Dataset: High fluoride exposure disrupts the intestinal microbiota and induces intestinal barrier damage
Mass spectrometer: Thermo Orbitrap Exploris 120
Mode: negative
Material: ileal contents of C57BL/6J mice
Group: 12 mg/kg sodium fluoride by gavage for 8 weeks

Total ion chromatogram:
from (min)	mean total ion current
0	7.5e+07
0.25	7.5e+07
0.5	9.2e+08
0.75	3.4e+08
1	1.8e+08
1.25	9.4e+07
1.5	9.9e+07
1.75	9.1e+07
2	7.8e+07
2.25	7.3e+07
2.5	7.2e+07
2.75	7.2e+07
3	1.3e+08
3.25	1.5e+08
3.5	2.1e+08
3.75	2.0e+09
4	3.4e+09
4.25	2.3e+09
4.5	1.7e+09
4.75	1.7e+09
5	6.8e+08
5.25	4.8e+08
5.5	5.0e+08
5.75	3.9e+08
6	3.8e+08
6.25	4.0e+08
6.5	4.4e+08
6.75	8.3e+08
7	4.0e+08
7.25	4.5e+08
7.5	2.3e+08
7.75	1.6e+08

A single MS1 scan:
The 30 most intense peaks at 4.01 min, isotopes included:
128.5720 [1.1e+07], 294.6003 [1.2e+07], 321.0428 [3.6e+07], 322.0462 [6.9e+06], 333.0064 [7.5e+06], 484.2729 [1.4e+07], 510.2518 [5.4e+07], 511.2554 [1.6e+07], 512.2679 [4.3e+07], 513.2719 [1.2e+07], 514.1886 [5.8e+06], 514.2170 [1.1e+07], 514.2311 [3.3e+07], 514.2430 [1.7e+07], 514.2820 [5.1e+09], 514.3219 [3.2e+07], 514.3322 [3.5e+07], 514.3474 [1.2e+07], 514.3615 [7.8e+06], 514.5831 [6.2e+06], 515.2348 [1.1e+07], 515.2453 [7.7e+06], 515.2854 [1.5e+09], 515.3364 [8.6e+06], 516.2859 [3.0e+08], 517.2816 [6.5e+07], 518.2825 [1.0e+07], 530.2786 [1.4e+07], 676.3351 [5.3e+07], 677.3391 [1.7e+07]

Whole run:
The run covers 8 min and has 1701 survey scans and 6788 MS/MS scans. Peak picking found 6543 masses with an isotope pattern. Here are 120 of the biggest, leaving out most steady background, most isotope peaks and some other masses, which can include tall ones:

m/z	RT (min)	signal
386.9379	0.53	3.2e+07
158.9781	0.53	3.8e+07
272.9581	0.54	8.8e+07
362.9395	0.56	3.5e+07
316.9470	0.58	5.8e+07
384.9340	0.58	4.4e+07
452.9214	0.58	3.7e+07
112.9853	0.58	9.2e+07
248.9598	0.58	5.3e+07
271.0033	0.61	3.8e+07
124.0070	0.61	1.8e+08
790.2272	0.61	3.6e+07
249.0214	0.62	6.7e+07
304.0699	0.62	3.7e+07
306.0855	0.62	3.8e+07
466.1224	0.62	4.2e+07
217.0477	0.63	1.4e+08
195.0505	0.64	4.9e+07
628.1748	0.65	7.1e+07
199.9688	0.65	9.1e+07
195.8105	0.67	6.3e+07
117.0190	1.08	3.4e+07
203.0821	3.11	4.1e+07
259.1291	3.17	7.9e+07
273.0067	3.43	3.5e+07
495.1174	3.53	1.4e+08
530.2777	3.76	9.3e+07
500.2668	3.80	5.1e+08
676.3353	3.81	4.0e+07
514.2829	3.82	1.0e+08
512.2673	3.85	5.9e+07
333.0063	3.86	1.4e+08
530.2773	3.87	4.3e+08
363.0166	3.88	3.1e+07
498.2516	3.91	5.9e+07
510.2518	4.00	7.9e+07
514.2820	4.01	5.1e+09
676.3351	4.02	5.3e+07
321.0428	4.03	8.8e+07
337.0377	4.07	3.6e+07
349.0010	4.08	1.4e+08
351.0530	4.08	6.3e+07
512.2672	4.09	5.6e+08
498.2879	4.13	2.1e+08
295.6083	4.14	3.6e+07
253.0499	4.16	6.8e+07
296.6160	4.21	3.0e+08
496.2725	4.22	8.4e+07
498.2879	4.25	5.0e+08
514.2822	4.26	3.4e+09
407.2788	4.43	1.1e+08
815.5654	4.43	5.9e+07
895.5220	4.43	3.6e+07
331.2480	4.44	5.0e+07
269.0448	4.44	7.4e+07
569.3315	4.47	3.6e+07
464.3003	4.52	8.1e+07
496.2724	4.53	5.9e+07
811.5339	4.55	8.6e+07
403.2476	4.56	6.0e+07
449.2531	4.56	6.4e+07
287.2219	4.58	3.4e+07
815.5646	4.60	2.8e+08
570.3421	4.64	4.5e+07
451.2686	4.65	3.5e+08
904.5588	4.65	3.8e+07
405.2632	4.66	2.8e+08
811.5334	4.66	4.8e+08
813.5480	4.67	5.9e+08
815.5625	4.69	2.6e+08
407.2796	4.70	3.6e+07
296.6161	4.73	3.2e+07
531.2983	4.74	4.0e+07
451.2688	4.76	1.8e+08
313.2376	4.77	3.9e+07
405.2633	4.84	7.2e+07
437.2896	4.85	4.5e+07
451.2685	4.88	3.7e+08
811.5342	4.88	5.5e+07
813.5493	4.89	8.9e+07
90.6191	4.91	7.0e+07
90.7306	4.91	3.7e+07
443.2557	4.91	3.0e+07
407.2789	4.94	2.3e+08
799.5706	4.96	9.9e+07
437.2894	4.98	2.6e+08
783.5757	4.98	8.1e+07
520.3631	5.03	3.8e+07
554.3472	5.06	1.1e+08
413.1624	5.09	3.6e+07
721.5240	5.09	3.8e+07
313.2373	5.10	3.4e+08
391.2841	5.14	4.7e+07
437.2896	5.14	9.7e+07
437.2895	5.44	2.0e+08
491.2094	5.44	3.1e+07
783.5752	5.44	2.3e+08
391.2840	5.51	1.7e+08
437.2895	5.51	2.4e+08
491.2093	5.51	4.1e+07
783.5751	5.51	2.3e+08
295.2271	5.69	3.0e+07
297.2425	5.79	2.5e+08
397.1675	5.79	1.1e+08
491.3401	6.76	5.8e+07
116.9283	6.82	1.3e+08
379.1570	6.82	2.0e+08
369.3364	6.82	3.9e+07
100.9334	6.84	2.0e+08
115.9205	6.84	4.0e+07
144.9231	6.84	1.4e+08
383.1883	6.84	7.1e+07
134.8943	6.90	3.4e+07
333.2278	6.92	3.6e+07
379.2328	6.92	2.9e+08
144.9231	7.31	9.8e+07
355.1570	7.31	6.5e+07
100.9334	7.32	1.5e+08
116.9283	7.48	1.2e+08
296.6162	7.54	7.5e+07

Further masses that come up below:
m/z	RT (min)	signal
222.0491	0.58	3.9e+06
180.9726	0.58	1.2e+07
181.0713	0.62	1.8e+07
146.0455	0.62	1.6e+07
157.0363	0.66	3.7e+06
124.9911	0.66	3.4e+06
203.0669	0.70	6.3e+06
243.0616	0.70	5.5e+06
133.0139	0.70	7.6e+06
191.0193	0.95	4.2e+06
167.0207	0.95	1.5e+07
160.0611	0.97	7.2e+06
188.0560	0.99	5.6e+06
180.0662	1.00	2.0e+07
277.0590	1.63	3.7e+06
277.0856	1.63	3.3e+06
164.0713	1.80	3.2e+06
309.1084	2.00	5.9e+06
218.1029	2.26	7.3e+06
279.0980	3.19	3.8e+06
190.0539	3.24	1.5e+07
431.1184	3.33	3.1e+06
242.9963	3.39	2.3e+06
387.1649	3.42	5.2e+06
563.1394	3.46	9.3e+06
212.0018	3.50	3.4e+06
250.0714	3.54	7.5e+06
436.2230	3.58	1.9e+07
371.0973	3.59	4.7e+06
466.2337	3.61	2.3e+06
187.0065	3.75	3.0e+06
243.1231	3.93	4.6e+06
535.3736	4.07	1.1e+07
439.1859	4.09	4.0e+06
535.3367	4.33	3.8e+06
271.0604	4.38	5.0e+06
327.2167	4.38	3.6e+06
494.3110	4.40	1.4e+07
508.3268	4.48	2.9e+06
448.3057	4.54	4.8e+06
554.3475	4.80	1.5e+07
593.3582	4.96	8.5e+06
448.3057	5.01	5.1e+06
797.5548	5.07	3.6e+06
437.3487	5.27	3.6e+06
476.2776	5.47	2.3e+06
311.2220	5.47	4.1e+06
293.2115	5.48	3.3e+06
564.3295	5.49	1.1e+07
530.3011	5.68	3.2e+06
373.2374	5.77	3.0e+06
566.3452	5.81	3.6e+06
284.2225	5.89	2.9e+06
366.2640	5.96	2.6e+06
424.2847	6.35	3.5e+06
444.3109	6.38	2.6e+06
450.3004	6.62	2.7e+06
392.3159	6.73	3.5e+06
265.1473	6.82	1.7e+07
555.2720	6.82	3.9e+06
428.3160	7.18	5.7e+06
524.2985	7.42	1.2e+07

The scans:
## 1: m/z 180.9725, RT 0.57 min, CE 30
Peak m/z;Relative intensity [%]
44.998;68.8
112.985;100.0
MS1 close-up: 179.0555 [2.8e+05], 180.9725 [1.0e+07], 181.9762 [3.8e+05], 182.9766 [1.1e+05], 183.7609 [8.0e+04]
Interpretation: [M-H+HCOONa]- of C2HF3O2, probably Trifluoroacetic acid, O=C(O)C(F)(F)F. Confidence 0.71. Likely class: Carboxylic acids and derivatives. This ion alone may not settle the call.
Fragment ions:
- 44.998 = CHO2-
- 112.985 = C2F3O2- (CHNaO2 lost)

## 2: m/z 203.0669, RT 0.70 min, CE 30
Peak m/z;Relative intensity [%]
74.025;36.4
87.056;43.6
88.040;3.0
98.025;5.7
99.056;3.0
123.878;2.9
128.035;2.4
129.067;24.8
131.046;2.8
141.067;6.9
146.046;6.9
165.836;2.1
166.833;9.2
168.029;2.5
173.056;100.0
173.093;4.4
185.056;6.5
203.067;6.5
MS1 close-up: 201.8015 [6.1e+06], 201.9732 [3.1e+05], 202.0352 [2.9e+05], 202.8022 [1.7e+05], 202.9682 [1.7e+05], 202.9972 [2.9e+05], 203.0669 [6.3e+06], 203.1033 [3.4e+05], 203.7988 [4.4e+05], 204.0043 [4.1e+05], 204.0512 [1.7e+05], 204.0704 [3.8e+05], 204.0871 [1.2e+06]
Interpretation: [M-H]- of C7H12N2O5; a weak lead is 2-[[(2S)-2-acetamido-3-hydroxypropanoyl]amino]acetic acid, CC(=O)NC(CO)C(=O)NCC(=O)O or something close to it. Confidence 0.53.
Fragment ions:
- 74.025 = C2H4NO2-
- 87.056 = C3H7N2O-
- 98.025 = C4H4NO2-
- 129.067 = C5H9N2O2- (C2H2O3 lost)
- 141.067 = C6H9N2O2- (CH2O3 lost)
- 146.046 = C5H8NO4- (C2H3NO lost)
- 173.056 = C6H9N2O4- (CH2O lost)
- 185.056 = C7H9N2O4- (H2O lost)
- 203.067 = C7H11N2O5- precursor

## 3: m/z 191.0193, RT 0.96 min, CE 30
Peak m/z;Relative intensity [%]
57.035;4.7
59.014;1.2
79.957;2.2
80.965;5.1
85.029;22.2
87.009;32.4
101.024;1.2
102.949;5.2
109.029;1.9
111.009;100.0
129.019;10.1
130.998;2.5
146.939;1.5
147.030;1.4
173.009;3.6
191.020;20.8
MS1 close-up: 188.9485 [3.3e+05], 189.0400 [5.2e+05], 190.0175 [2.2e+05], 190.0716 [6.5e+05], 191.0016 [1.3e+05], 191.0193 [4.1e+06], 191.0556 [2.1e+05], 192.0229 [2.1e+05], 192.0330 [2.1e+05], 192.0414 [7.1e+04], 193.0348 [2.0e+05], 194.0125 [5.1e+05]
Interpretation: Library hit: Citric acid; C6H8O7; [M-H]-; O=C(O)CC(O)(CC(=O)O)C(=O)O.
Fragment ions:
- 57.035 = C3H5O-
- 85.029 = C4H5O2-
- 87.009 = C3H3O3-
- 111.009 = C5H3O3- (CH4O4 lost)
- 129.019 = C5H5O4- (CH2O3 lost)
- 130.998 = C4H3O5- (piece *C(O)(CC(=O)O)C(=O)O)
- 147.030 = C5H7O5- (CO2 lost)
- 173.009 = C6H5O6- (H2O lost)
- 191.020 = C6H7O7- precursor

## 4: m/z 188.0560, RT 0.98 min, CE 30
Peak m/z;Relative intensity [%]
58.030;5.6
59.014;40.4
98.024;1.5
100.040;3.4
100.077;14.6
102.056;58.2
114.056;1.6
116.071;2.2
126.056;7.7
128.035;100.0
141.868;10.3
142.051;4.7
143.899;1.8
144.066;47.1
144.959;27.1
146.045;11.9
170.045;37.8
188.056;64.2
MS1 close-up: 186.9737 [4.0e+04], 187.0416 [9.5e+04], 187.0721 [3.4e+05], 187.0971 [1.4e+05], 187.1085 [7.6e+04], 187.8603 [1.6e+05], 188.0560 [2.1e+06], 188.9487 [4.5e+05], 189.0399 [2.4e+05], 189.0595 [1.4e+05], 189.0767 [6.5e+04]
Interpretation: [M-H]- of N-acetyl-dl-glutamic acid (C7H11NO5); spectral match. CC(O)=NC(CCC(=O)O)C(=O)O.
Fragment ions:
- 58.030 = C2H4NO-
- 59.014 = C2H3O2- acetate or sugar cross-ring ion
- 100.040 = C4H6NO2- (C3H4O3 lost)
- 100.077 = C5H10NO- (C2O4 lost)
- 102.056 = C4H8NO2- (C3H2O3 lost)
- 126.056 = C6H8NO2- (CH2O3 lost)
- 128.035 = C5H6NO3- (piece *CC(N=C(C)O)C(=O)O)
- 144.066 = C6H10NO3- (CO2 lost)
- 146.045 = C5H8NO4- (C2H2O lost)
- 170.045 = C7H8NO4- (H2O lost)
- 188.056 = C7H10NO5- precursor

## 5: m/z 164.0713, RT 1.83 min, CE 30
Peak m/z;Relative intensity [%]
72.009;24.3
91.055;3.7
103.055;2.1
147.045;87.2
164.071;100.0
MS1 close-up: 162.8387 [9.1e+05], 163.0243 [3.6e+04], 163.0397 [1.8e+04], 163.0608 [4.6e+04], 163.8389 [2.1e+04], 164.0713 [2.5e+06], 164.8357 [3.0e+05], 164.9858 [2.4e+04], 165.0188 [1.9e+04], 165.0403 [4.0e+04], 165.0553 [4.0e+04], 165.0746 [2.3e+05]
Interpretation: Best structure, with high confidence: Phenylalanine, NC(Cc1ccccc1)C(=O)O (C9H11NO2, [M-H]-). Confidence 0.97.
Possible structures for C9H11NO2 [M-H]- (probability):
- Phenylalanine, NC(Cc1ccccc1)C(=O)O, p=0.97
- not listed, p=0.03
Fragment ions:
- 72.009 = C2H2NO2- (C7H8 lost)
- 91.055 = C7H7- (piece *Cc1ccccc1)
- 147.045 = C9H7O2- (NH3 lost)
- 164.071 = C9H10NO2- precursor

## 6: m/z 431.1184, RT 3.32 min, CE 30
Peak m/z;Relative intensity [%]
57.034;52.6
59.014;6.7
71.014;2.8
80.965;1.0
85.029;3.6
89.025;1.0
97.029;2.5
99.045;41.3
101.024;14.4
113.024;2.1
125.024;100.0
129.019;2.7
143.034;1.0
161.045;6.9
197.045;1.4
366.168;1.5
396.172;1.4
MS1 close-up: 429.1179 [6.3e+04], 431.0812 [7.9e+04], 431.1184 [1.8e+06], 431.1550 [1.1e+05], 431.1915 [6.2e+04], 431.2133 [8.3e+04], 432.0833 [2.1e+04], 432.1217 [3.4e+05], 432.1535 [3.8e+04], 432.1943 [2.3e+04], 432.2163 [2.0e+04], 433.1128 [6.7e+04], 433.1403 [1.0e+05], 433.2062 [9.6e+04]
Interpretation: [M-H]-, C18H24O12, Cc1occc(=O)c1OC1OC(COC(=O)CC(C)(O)CC(=O)O)C(O)C(O)C1O, Licoagroside B [level 2] Isomers are not excluded.
Fragment ions:
- 57.034 = C3H5O-
- 59.014 = C2H3O2-
- 71.014 = C3H3O2-
- 97.029 = C5H5O2-
- 99.045 = C5H7O2-
- 101.024 = C4H5O3-
- 113.024 = C5H5O3-
- 125.024 = C6H5O3-
- 161.045 = C6H9O5-

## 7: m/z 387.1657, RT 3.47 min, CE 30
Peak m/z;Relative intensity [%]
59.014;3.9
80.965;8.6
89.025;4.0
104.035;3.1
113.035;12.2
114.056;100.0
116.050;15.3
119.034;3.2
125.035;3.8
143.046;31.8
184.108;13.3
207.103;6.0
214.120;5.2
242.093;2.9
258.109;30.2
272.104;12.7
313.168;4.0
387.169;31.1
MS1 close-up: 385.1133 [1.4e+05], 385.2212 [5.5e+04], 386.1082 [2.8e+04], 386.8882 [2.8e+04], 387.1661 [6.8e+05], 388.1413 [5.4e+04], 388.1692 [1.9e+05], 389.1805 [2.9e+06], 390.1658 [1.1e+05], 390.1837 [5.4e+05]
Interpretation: [M-H]- of C19H24N4O5; a weak lead is NC(CO)C(=O)NC(Cc1c[nH]c2ccccc12)C(=O)N1CCCC1C(=O)O or something close to it. Confidence 0.67.
Fragment ions:
- 113.035 = C4H5N2O2-
- 114.056 = C5H8NO2-
- 116.050 = C8H6N-
- 143.046 = C5H7N2O3-
- 184.108 = C8H14N3O2-
- 207.103 = C12H15O3-
- 214.120 = C9H16N3O3-
- 258.109 = C10H16N3O5-
- 272.104 = C14H14N3O3-
- 387.169 = C19H23N4O5- precursor

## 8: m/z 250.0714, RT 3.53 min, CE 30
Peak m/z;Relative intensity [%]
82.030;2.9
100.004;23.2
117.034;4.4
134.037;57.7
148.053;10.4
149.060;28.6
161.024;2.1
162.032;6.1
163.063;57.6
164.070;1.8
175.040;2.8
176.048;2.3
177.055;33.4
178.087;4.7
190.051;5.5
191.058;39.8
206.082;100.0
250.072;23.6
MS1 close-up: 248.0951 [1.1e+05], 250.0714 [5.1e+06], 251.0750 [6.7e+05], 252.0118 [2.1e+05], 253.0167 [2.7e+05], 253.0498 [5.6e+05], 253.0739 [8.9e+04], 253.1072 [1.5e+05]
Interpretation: Tentatively N-feruloylglycine, COc1cc(C=CC(=O)NCC(=O)O)ccc1O (C12H13NO5, [M-H]-). Confidence 0.53.
Possible structures for C12H13NO5 [M-H]- (probability):
- N-feruloylglycine, COc1cc(C=CC(=O)NCC(=O)O)ccc1O, p=0.53
- not listed, p=0.47
Fragment ions:
- 100.004 = C3H2NO3-
- 117.034 = C8H5O-
- 134.037 = C8H6O2-•
- 148.053 = C9H8O2-•
- 149.060 = C9H9O2-
- 163.063 = C9H9NO2-•
- 177.055 = C10H9O3- (C2H3NO2 lost)
- 178.087 = C10H12NO2- (C2O3 lost)
- 190.051 = C10H8NO3- (C2H4O2 lost)
- 191.058 = C10H9NO3-•
- 206.082 = C11H12NO3- (CO2 lost)
- 250.072 = C12H12NO5- precursor

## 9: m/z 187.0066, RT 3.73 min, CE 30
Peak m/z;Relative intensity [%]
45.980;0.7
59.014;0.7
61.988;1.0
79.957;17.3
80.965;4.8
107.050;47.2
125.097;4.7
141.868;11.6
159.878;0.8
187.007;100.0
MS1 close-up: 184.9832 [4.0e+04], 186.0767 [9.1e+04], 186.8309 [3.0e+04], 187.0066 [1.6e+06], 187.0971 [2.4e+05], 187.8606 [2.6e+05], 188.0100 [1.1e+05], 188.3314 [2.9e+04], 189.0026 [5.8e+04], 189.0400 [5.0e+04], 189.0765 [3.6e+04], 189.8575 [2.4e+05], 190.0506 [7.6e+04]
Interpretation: [M-H]- of C7H8O4S, probably p-Cresol sulfate, Cc1ccc(OS(=O)(=O)O)cc1. Confidence 0.72. Likely class: Organic sulfuric acids and derivatives.
Possible structures for C7H8O4S [M-H]- (probability):
- p-Cresol sulfate, Cc1ccc(OS(=O)(=O)O)cc1, p=0.72
- o-cresol sulfate, Cc1ccccc1OS(=O)(=O)O, p=0.05
- not listed, p=0.23
Fragment ions:
- 80.965 = HO3S-
- 107.050 = C7H7O- (piece *Oc1ccc(C)cc1)
- 187.007 = C7H7O4S- precursor

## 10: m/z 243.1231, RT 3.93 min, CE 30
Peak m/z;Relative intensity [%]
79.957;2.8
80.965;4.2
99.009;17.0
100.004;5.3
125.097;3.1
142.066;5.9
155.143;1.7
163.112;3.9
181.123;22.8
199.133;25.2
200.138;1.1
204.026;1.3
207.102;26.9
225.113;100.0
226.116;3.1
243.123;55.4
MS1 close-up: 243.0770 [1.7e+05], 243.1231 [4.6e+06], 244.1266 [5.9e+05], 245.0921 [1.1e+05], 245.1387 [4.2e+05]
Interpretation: C12H20O5, seen as [M-H]-. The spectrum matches 4-Oxododecanedioic acid, O=C(O)CCCCCCCC(=O)CCC(=O)O (MSI level 2).
Fragment ions:
- 99.009 = C4H3O3- (piece *C(=O)CCC(=O)O)
- 125.097 = C8H13O-
- 155.143 = C10H19O- (C2O4 lost)
- 163.112 = C11H15O- (CH4O4 lost)
- 181.123 = C11H17O2- (CH2O3 lost)
- 199.133 = C11H19O3- (CO2 lost)
- 207.102 = C12H15O3- (2 H2O lost)
- 225.113 = C12H17O4- (H2O lost)
- 243.123 = C12H19O5- precursor

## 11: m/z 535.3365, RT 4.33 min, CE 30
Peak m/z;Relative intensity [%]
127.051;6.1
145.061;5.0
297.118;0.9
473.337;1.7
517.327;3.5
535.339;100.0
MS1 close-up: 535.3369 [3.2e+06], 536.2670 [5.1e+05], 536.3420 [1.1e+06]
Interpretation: Gln-CA, CC(CCC(=O)NC(CCC(N)=O)C(=O)O)C1CCC2C3C(O)CC4CC(O)CCC4(C)C3CC(O)C12C or a close isomer (C29H48N2O7, [M-H]-). Confidence 1.00.
Fragment ions:
- 127.051 = C5H7N2O2-
- 145.061 = C5H9N2O3-
- 473.337 = C28H45N2O4- (CH2O3 lost)
- 517.327 = C29H45N2O6- (H2O lost)
- 535.339 = C29H47N2O7- precursor

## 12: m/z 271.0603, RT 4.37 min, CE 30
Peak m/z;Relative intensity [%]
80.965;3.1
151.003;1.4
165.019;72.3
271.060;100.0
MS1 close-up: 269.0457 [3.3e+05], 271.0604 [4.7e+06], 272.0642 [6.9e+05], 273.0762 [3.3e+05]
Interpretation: [M-H]- of C15H12O5; a weak lead is BIDD:ER0071, O=C1c2c(O)cc(O)cc2OCC1c1ccc(O)cc1 or something close to it. Confidence 0.52.
Possible structures for C15H12O5 [M-H]- (probability):
- BIDD:ER0071, O=C1c2c(O)cc(O)cc2OCC1c1ccc(O)cc1, p=0.41
- 8-Hydroxydihydrodaidzein, O=C1c2ccc(O)c(O)c2OCC1c1ccc(O)cc1, p=0.10
- 6-Hydroxydihydrodaidzein, O=C1c2cc(O)c(O)cc2OCC1c1ccc(O)cc1, p=0.10
- not listed, p=0.39
Fragment ions:
- 165.019 = C8H5O4-
- 271.060 = C15H11O5- precursor

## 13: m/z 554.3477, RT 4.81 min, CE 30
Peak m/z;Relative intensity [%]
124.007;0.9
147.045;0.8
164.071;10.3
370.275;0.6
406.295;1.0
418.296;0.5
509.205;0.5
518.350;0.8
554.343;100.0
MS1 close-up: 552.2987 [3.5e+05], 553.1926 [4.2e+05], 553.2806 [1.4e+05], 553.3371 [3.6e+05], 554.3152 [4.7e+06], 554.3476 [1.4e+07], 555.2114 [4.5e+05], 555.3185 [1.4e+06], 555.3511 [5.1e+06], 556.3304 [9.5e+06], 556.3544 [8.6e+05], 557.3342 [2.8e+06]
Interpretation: Neutral formula C33H49NO6 ([M-H]-); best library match Phe-gMCA, SMILES C1(O)C(O)C2C3CCC(C(C)CCC(=O)NC(Cc4ccccc4)C(=O)O)C3(C)CCC2C2(C)CCC(O)CC12.
Fragment ions:
- 147.045 = C9H7O2- (piece *C(Cc1ccccc1)C(=O)O)
- 164.071 = C9H10NO2- (piece *NC(Cc1ccccc1)C(=O)O)
- 370.275 = C24H36NO2-
- 406.295 = C24H40NO4-
- 418.296 = C25H40NO4-
- 554.343 = C33H48NO6- precursor

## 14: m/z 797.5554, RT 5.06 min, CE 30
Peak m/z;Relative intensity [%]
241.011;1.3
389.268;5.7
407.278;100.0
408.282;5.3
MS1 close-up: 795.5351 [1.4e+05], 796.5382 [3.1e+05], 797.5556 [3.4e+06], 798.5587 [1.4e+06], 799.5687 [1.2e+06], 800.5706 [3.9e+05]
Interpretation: [M-H]- of C48H78O9; a weak lead is CC(CCC(=O)OC1CCC2(C)C(C1)CC(O)C1C2CC(O)C2(C)C(C(C)CCC(=O)O)CCC12)C1CCC2C3C(O)CC4CC(O)CCC4(C)C3CC(O)C12C or something close to it. Confidence 0.51.
Possible structures for C48H78O9 [M-H]- (probability):
- CC(CCC(=O)OC1CCC2(C)C(C1)CC(O)C1C2CC(O)C2(C)C(C(C)CCC(=O)O)CCC12)C1CCC2C3C(O)CC4CC(O)CCC4(C)C3CC(O)C12C, p=0.38
- CC(CCC(=O)OC(=O)CCC(C)C1CCC2C3C(O)CC4CC(O)CCC4(C)C3CC(O)C12C)C1CCC2C3C(O)CC4CC(O)CCC4(C)C3CC(O)C12C, p=0.25
- not listed, p=0.37
Fragment ions:
- 389.268 = C24H37O4-
- 407.278 = C24H39O5-

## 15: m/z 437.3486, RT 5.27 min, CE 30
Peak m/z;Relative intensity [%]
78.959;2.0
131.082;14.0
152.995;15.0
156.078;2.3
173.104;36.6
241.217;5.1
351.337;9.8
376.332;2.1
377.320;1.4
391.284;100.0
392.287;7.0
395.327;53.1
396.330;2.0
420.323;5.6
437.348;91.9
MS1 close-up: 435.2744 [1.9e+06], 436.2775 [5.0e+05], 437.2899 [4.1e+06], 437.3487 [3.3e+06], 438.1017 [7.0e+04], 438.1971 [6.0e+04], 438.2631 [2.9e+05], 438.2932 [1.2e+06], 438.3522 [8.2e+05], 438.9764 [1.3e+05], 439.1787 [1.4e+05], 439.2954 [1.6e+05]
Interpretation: Tentatively the lipid FA 18:1 amide of arginine (C24H46N4O3, [M-H]-). Confidence 0.68. The spectrum may be mixed.
Fragment ions:
- 131.082 = C5H11N2O2-
- 173.104 = C6H13N4O2-
- 241.217 = C15H29O2-
- 351.337 = C22H43N2O- (C2H2N2O2 lost)
- 391.284 = C22H37N3O3-•
- 395.327 = C23H43N2O3- (CH2N2 lost)
- 420.323 = C24H42N3O3- (NH3 lost)
- 437.348 = C24H45N4O3- precursor

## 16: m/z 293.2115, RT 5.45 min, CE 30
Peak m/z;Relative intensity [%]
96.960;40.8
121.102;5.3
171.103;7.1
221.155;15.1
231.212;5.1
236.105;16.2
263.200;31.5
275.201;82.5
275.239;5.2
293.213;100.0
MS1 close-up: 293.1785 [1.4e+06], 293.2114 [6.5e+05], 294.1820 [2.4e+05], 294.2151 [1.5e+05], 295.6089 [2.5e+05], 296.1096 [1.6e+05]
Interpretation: Tentatively the lipid FA 18:3;O (C18H30O3, [M-H]-). Confidence 0.58. The spectrum may be mixed.
Fragment ions:
- 121.102 = C9H13-
- 171.103 = C9H15O3-
- 221.155 = C14H21O2- (C4H8O lost)
- 231.212 = C17H27- (CH2O3 lost)
- 263.200 = C17H27O2- (CH2O lost)
- 275.201 = C18H27O2- (H2O lost)
- 293.213 = C18H29O3- precursor

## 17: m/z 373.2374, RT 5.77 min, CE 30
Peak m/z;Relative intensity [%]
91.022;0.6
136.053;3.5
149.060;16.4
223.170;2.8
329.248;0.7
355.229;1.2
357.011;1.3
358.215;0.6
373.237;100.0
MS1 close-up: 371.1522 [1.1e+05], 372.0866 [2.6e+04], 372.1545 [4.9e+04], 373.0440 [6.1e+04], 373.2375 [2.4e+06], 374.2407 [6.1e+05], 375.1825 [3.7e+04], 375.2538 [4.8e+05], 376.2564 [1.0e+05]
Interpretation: Tentatively CC(=CCCC1(C)CCc2cc(O)c(C)c(C)c2O1)CCCC(C)C(=O)O (C23H34O4, [M-H]-). Confidence 0.53.
Possible structures for C23H34O4 [M-H]- (probability):
- CC(=CCCC1(C)CCc2cc(O)c(C)c(C)c2O1)CCCC(C)C(=O)O, p=0.53
- not listed, p=0.47
Fragment ions:
- 136.053 = C8H8O2-•
- 149.060 = C9H9O2-
- 223.170 = C14H23O2-
- 373.237 = C23H33O4- precursor

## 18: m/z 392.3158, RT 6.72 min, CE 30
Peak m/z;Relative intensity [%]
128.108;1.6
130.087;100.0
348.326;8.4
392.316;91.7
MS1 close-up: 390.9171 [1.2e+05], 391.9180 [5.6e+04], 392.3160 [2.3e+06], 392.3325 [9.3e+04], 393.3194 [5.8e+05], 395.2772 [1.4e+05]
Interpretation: Likely the lipid FA 18:2 amide of leucine (C24H43NO3, [M-H]-). Confidence 0.78.
Fragment ions:
- 130.087 = C6H12NO2-
- 348.326 = C23H42NO- (CO2 lost)
- 392.316 = C24H42NO3- precursor

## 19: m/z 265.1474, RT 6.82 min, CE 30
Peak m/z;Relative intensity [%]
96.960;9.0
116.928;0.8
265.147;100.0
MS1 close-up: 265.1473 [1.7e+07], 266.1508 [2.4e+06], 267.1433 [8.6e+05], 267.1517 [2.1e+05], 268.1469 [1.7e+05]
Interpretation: Dodecyl sulfate, CCCCCCCCCCCCOS(=O)(=O)O or a close isomer (C12H26O4S, [M-H]-). Confidence 0.91.
Fragment ions:
- 96.960 = HO4S-
- 265.147 = C12H25O4S- precursor

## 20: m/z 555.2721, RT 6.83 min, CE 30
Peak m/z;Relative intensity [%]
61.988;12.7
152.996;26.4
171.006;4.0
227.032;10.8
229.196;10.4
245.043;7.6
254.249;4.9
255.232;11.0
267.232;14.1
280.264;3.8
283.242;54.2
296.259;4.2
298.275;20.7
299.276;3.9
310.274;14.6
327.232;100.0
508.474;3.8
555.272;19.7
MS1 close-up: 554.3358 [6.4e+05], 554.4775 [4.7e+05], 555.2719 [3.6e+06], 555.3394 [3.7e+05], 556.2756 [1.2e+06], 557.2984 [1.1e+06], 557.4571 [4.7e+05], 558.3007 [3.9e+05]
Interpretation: Level 3: LPG 22:6 | C28H45O9P | [M-H]-.
Fragment ions:
- 152.996 = C3H6O5P-
- 171.006 = C3H8O6P-
- 227.032 = C6H12O7P-
- 229.196 = C17H25-
- 245.043 = C6H14O8P-
- 255.232 = C16H31O2-
- 267.232 = C17H31O2-
- 283.242 = C21H31-
- 327.232 = C22H31O2-
- 555.272 = C28H44O9P- precursor

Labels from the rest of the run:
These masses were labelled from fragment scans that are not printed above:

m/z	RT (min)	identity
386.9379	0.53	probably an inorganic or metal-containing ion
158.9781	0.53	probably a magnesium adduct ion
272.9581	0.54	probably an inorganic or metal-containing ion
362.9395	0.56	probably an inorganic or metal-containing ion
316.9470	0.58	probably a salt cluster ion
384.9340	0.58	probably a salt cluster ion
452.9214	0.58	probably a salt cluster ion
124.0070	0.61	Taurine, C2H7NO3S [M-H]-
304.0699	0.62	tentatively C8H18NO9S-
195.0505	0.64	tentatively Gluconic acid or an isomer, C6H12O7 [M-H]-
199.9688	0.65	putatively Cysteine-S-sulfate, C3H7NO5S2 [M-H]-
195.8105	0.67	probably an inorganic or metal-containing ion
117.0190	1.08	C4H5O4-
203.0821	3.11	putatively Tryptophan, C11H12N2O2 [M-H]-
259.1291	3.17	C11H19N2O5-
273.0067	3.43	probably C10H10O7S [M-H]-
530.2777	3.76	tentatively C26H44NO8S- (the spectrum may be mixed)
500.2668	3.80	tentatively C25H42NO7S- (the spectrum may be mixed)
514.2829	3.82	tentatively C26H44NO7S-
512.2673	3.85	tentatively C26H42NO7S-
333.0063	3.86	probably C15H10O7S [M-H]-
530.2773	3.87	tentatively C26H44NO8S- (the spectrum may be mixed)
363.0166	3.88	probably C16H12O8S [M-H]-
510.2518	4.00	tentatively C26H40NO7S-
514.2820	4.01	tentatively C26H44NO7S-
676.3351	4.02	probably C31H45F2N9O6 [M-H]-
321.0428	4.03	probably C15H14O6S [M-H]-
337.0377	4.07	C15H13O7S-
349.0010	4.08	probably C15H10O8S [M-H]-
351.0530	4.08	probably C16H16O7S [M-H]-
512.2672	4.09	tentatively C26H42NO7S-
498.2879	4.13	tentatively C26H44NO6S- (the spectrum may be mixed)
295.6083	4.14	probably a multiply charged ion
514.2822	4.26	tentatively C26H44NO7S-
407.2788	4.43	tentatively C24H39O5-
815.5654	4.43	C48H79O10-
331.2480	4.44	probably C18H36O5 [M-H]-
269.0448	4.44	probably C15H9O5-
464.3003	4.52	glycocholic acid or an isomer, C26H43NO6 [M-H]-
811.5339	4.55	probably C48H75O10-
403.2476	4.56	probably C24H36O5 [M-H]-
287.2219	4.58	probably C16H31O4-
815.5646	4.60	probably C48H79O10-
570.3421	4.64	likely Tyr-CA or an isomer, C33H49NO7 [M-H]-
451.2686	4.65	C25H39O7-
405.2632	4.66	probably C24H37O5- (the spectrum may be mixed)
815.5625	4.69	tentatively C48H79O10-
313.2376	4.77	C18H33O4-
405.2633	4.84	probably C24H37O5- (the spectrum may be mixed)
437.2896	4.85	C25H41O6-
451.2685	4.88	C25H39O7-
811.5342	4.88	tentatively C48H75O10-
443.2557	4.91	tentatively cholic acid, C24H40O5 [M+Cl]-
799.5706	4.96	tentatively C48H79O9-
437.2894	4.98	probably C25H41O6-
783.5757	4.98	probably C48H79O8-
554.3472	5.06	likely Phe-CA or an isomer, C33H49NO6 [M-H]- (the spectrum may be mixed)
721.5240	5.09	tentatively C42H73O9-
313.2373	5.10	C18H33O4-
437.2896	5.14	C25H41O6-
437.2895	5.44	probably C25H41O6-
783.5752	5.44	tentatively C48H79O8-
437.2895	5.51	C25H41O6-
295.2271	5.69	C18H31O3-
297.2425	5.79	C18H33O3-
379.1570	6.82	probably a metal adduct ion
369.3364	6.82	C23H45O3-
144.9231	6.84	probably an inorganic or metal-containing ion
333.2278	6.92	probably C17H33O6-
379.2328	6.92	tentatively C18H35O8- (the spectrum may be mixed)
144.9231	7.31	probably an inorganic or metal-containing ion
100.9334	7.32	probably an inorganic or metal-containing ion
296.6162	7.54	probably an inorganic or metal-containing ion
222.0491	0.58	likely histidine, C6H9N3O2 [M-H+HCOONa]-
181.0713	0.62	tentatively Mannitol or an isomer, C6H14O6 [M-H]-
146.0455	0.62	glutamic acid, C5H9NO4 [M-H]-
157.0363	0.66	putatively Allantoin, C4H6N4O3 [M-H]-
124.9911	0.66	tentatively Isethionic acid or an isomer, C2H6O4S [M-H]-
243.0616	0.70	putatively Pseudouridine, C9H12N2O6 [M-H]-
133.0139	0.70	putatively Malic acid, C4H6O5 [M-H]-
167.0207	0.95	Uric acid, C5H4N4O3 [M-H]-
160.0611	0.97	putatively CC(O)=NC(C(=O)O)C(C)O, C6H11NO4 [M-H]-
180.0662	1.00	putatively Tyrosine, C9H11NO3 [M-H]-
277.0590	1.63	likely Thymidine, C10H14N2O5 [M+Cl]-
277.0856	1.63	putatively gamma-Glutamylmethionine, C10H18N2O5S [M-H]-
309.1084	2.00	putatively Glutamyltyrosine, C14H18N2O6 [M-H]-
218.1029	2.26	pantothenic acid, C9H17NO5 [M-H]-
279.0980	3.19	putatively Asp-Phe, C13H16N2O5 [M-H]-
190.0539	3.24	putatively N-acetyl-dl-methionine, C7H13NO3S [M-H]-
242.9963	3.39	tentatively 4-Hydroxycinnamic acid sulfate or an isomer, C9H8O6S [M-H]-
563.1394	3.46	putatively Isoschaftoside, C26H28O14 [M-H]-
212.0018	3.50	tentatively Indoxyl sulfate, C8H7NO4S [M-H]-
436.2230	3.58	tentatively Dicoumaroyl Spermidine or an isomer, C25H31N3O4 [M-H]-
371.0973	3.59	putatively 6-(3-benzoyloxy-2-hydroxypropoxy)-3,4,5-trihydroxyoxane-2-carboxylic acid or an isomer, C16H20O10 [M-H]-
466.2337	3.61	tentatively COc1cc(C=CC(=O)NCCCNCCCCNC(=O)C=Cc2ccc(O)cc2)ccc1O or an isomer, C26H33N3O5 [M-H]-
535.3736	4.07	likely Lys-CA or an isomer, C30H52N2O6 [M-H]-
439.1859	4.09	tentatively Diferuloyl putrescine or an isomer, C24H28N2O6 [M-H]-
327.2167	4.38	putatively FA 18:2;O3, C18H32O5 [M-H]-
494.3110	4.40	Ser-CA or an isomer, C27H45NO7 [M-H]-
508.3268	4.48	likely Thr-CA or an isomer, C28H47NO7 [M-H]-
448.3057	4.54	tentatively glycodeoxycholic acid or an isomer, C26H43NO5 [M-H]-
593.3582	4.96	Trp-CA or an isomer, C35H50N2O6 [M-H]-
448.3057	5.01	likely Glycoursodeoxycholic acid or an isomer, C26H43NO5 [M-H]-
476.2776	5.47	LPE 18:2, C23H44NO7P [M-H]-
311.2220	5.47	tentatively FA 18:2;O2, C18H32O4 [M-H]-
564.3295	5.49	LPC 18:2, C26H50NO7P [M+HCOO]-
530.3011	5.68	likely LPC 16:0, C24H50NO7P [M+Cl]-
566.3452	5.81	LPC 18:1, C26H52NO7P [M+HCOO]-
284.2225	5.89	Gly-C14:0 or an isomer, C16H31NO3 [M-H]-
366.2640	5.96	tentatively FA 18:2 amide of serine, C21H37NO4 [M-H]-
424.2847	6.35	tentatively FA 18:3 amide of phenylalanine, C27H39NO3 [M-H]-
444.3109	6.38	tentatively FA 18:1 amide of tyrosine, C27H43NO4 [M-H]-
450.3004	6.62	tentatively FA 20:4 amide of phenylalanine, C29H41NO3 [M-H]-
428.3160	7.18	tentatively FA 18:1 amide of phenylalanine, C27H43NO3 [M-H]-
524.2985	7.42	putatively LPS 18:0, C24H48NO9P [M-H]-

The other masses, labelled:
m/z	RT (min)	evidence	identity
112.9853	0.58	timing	probably [M-H]- of the molecule that gives 180.9726 (likely Trifluoroacetic acid), usually a lab contaminant
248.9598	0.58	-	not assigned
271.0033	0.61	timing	probably [2M+Na-2H]- of the molecule that gives 124.0070 (Taurine)
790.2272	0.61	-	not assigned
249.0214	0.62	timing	probably [2M-H]- of the molecule that gives 124.0070 (Taurine)
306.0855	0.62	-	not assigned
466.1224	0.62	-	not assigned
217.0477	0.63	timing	probably [M+Cl]- of the molecule that gives 181.0713 (tentatively Mannitol or an isomer)
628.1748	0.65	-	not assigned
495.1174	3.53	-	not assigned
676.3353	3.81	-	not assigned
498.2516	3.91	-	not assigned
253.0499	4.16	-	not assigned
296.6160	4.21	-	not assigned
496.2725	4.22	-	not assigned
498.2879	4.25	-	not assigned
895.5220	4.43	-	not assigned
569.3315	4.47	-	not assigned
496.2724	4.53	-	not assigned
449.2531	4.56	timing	probably [M+HCOO]- of the molecule that gives 403.2476 (C24H36O5)
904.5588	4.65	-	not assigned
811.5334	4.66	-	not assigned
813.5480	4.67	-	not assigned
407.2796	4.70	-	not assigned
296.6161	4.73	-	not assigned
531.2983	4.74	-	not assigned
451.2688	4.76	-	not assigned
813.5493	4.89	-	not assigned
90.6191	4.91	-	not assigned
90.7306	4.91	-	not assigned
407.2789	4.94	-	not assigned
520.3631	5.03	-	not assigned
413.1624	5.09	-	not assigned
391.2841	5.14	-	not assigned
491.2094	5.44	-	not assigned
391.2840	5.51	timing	probably [M-H]- of the molecule that gives 437.2895 (C24H40O4)
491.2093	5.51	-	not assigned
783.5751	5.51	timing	probably [2M-H]- of the molecule that gives 437.2895 (C24H40O4)
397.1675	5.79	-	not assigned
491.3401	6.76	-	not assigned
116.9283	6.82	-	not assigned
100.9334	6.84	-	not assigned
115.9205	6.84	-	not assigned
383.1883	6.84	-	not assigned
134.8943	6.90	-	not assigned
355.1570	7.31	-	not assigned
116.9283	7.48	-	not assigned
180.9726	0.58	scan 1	likely Trifluoroacetic acid, C2HF3O2 [M-H+HCOONa]-, usually a lab contaminant
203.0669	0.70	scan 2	tentatively 2-[[(2S)-2-acetamido-3-hydroxypropanoyl]amino]acetic acid or an isomer, C7H12N2O5 [M-H]-
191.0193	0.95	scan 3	putatively Citric acid, C6H8O7 [M-H]-
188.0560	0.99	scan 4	putatively N-acetyl-dl-glutamic acid, C7H11NO5 [M-H]-
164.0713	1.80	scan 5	Phenylalanine, C9H11NO2 [M-H]-
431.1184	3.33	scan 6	putatively Licoagroside B or an isomer, C18H24O12 [M-H]-
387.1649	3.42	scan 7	tentatively NC(CO)C(=O)NC(Cc1c[nH]c2ccccc12)C(=O)N1CCCC1C(=O)O or an isomer, C19H24N4O5 [M-H]-
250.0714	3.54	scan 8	tentatively N-feruloylglycine, C12H13NO5 [M-H]-
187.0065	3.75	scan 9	likely p-Cresol sulfate, C7H8O4S [M-H]-
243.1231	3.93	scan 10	putatively 4-Oxododecanedioic acid, C12H20O5 [M-H]-
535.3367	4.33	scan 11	Gln-CA or an isomer, C29H48N2O7 [M-H]-
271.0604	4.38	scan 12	tentatively BIDD:ER0071 or an isomer, C15H12O5 [M-H]-
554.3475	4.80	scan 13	putatively Phe-gMCA, C33H49NO6 [M-H]-
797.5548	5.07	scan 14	tentatively CC(CCC(=O)OC1CCC2(C)C(C1)CC(O)C1C2CC(O)C2(C)C(C(C)CCC(=O)O)CCC12)C1CCC2C3C(O)CC4CC(O)CCC4(C)C3CC(O)C12C or an isomer, C48H78O9 [M-H]-
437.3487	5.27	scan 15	tentatively FA 18:1 amide of arginine, C24H46N4O3 [M-H]- (the spectrum may be mixed)
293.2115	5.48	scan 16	tentatively FA 18:3;O, C18H30O3 [M-H]- (the spectrum may be mixed)
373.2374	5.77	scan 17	tentatively CC(=CCCC1(C)CCc2cc(O)c(C)c(C)c2O1)CCCC(C)C(=O)O, C23H34O4 [M-H]-
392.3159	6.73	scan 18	likely FA 18:2 amide of leucine, C24H43NO3 [M-H]-
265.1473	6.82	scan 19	Dodecyl sulfate or an isomer, C12H26O4S [M-H]-, usually a lab contaminant
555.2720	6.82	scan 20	LPG 22:6, C28H45O9P [M-H]-

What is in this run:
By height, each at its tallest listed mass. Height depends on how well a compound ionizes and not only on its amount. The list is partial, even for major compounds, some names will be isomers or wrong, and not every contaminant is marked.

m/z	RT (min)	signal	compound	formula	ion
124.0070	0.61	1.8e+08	Taurine	C2H7NO3S	[M-H]-
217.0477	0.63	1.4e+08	tentatively Mannitol or an isomer	C6H14O6	probably [M+Cl]-
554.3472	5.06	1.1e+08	likely Phe-CA or an isomer (the spectrum may be mixed)	C33H49NO6	[M-H]-
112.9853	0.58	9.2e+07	likely Trifluoroacetic acid, usually a lab contaminant	C2HF3O2	probably [M-H]-
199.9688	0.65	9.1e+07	putatively Cysteine-S-sulfate	C3H7NO5S2	[M-H]-
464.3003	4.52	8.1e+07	glycocholic acid or an isomer	C26H43NO6	[M-H]-
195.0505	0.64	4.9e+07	tentatively Gluconic acid or an isomer	C6H12O7	[M-H]-
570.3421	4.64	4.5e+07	likely Tyr-CA or an isomer	C33H49NO7	[M-H]-
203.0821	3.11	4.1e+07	putatively Tryptophan	C11H12N2O2	[M-H]-
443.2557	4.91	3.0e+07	tentatively cholic acid	C24H40O5	[M+Cl]-
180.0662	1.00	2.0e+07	putatively Tyrosine	C9H11NO3	[M-H]-
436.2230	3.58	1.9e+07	tentatively Dicoumaroyl Spermidine or an isomer	C25H31N3O4	[M-H]-
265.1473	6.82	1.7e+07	Dodecyl sulfate or an isomer, usually a lab contaminant	C12H26O4S	[M-H]-
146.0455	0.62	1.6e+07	glutamic acid	C5H9NO4	[M-H]-
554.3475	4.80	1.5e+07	putatively Phe-gMCA	C33H49NO6	[M-H]-
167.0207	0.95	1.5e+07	Uric acid	C5H4N4O3	[M-H]-
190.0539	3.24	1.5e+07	putatively N-acetyl-dl-methionine	C7H13NO3S	[M-H]-
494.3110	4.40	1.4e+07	Ser-CA or an isomer	C27H45NO7	[M-H]-
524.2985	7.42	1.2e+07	putatively LPS 18:0	C24H48NO9P	[M-H]-
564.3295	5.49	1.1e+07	LPC 18:2	C26H50NO7P	[M+HCOO]-
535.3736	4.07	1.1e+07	likely Lys-CA or an isomer	C30H52N2O6	[M-H]-
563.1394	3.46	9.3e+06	putatively Isoschaftoside	C26H28O14	[M-H]-
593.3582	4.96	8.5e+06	Trp-CA or an isomer	C35H50N2O6	[M-H]-
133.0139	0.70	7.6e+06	putatively Malic acid	C4H6O5	[M-H]-
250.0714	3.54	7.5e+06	tentatively N-feruloylglycine	C12H13NO5	[M-H]-
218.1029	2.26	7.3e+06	pantothenic acid	C9H17NO5	[M-H]-
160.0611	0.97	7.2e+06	putatively CC(O)=NC(C(=O)O)C(C)O	C6H11NO4	[M-H]-
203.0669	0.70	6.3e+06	tentatively 2-[[(2S)-2-acetamido-3-hydroxypropanoyl]amino]acetic acid or an isomer	C7H12N2O5	[M-H]-
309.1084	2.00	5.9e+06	putatively Glutamyltyrosine	C14H18N2O6	[M-H]-
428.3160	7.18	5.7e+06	tentatively FA 18:1 amide of phenylalanine	C27H43NO3	[M-H]-
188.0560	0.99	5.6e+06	putatively N-acetyl-dl-glutamic acid	C7H11NO5	[M-H]-
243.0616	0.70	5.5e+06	putatively Pseudouridine	C9H12N2O6	[M-H]-
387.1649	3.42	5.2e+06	tentatively NC(CO)C(=O)NC(Cc1c[nH]c2ccccc12)C(=O)N1CCCC1C(=O)O or an isomer	C19H24N4O5	[M-H]-
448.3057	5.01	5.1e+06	likely Glycoursodeoxycholic acid or an isomer	C26H43NO5	[M-H]-
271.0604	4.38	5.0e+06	tentatively BIDD:ER0071 or an isomer	C15H12O5	[M-H]-
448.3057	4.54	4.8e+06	tentatively glycodeoxycholic acid or an isomer	C26H43NO5	[M-H]-
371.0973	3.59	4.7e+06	putatively 6-(3-benzoyloxy-2-hydroxypropoxy)-3,4,5-trihydroxyoxane-2-carboxylic acid or an isomer	C16H20O10	[M-H]-
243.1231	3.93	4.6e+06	putatively 4-Oxododecanedioic acid	C12H20O5	[M-H]-
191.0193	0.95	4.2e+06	putatively Citric acid	C6H8O7	[M-H]-
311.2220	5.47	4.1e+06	tentatively FA 18:2;O2	C18H32O4	[M-H]-
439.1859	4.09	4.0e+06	tentatively Diferuloyl putrescine or an isomer	C24H28N2O6	[M-H]-
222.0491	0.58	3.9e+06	likely histidine	C6H9N3O2	[M-H+HCOONa]-
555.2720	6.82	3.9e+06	LPG 22:6	C28H45O9P	[M-H]-
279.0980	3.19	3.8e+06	putatively Asp-Phe	C13H16N2O5	[M-H]-
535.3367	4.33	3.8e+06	Gln-CA or an isomer	C29H48N2O7	[M-H]-
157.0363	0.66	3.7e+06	putatively Allantoin	C4H6N4O3	[M-H]-
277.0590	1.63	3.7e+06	likely Thymidine	C10H14N2O5	[M+Cl]-
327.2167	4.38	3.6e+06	putatively FA 18:2;O3	C18H32O5	[M-H]-
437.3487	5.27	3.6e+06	tentatively FA 18:1 amide of arginine (the spectrum may be mixed)	C24H46N4O3	[M-H]-
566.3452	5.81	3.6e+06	LPC 18:1	C26H52NO7P	[M+HCOO]-
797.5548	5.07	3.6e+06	tentatively CC(CCC(=O)OC1CCC2(C)C(C1)CC(O)C1C2CC(O)C2(C)C(C(C)CCC(=O)O)CCC12)C1CCC2C3C(O)CC4CC(O)CCC4(C)C3CC(O)C12C or an isomer	C48H78O9	[M-H]-
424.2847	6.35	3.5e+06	tentatively FA 18:3 amide of phenylalanine	C27H39NO3	[M-H]-
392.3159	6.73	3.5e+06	likely FA 18:2 amide of leucine	C24H43NO3	[M-H]-
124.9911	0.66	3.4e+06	tentatively Isethionic acid or an isomer	C2H6O4S	[M-H]-
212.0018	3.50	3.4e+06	tentatively Indoxyl sulfate	C8H7NO4S	[M-H]-
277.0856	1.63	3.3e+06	putatively gamma-Glutamylmethionine	C10H18N2O5S	[M-H]-
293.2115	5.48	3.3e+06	tentatively FA 18:3;O (the spectrum may be mixed)	C18H30O3	[M-H]-
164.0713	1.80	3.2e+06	Phenylalanine	C9H11NO2	[M-H]-
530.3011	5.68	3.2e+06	likely LPC 16:0	C24H50NO7P	[M+Cl]-
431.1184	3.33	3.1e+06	putatively Licoagroside B or an isomer	C18H24O12	[M-H]-
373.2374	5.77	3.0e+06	tentatively CC(=CCCC1(C)CCc2cc(O)c(C)c(C)c2O1)CCCC(C)C(=O)O	C23H34O4	[M-H]-
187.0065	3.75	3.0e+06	likely p-Cresol sulfate	C7H8O4S	[M-H]-
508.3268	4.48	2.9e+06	likely Thr-CA or an isomer	C28H47NO7	[M-H]-
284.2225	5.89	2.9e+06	Gly-C14:0 or an isomer	C16H31NO3	[M-H]-
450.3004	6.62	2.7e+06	tentatively FA 20:4 amide of phenylalanine	C29H41NO3	[M-H]-
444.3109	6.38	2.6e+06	tentatively FA 18:1 amide of tyrosine	C27H43NO4	[M-H]-
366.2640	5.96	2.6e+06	tentatively FA 18:2 amide of serine	C21H37NO4	[M-H]-
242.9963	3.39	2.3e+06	tentatively 4-Hydroxycinnamic acid sulfate or an isomer	C9H8O6S	[M-H]-
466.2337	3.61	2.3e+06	tentatively COc1cc(C=CC(=O)NCCCNCCCCNC(=O)C=Cc2ccc(O)cc2)ccc1O or an isomer	C26H33N3O5	[M-H]-
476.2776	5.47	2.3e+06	LPE 18:2	C23H44NO7P	[M-H]-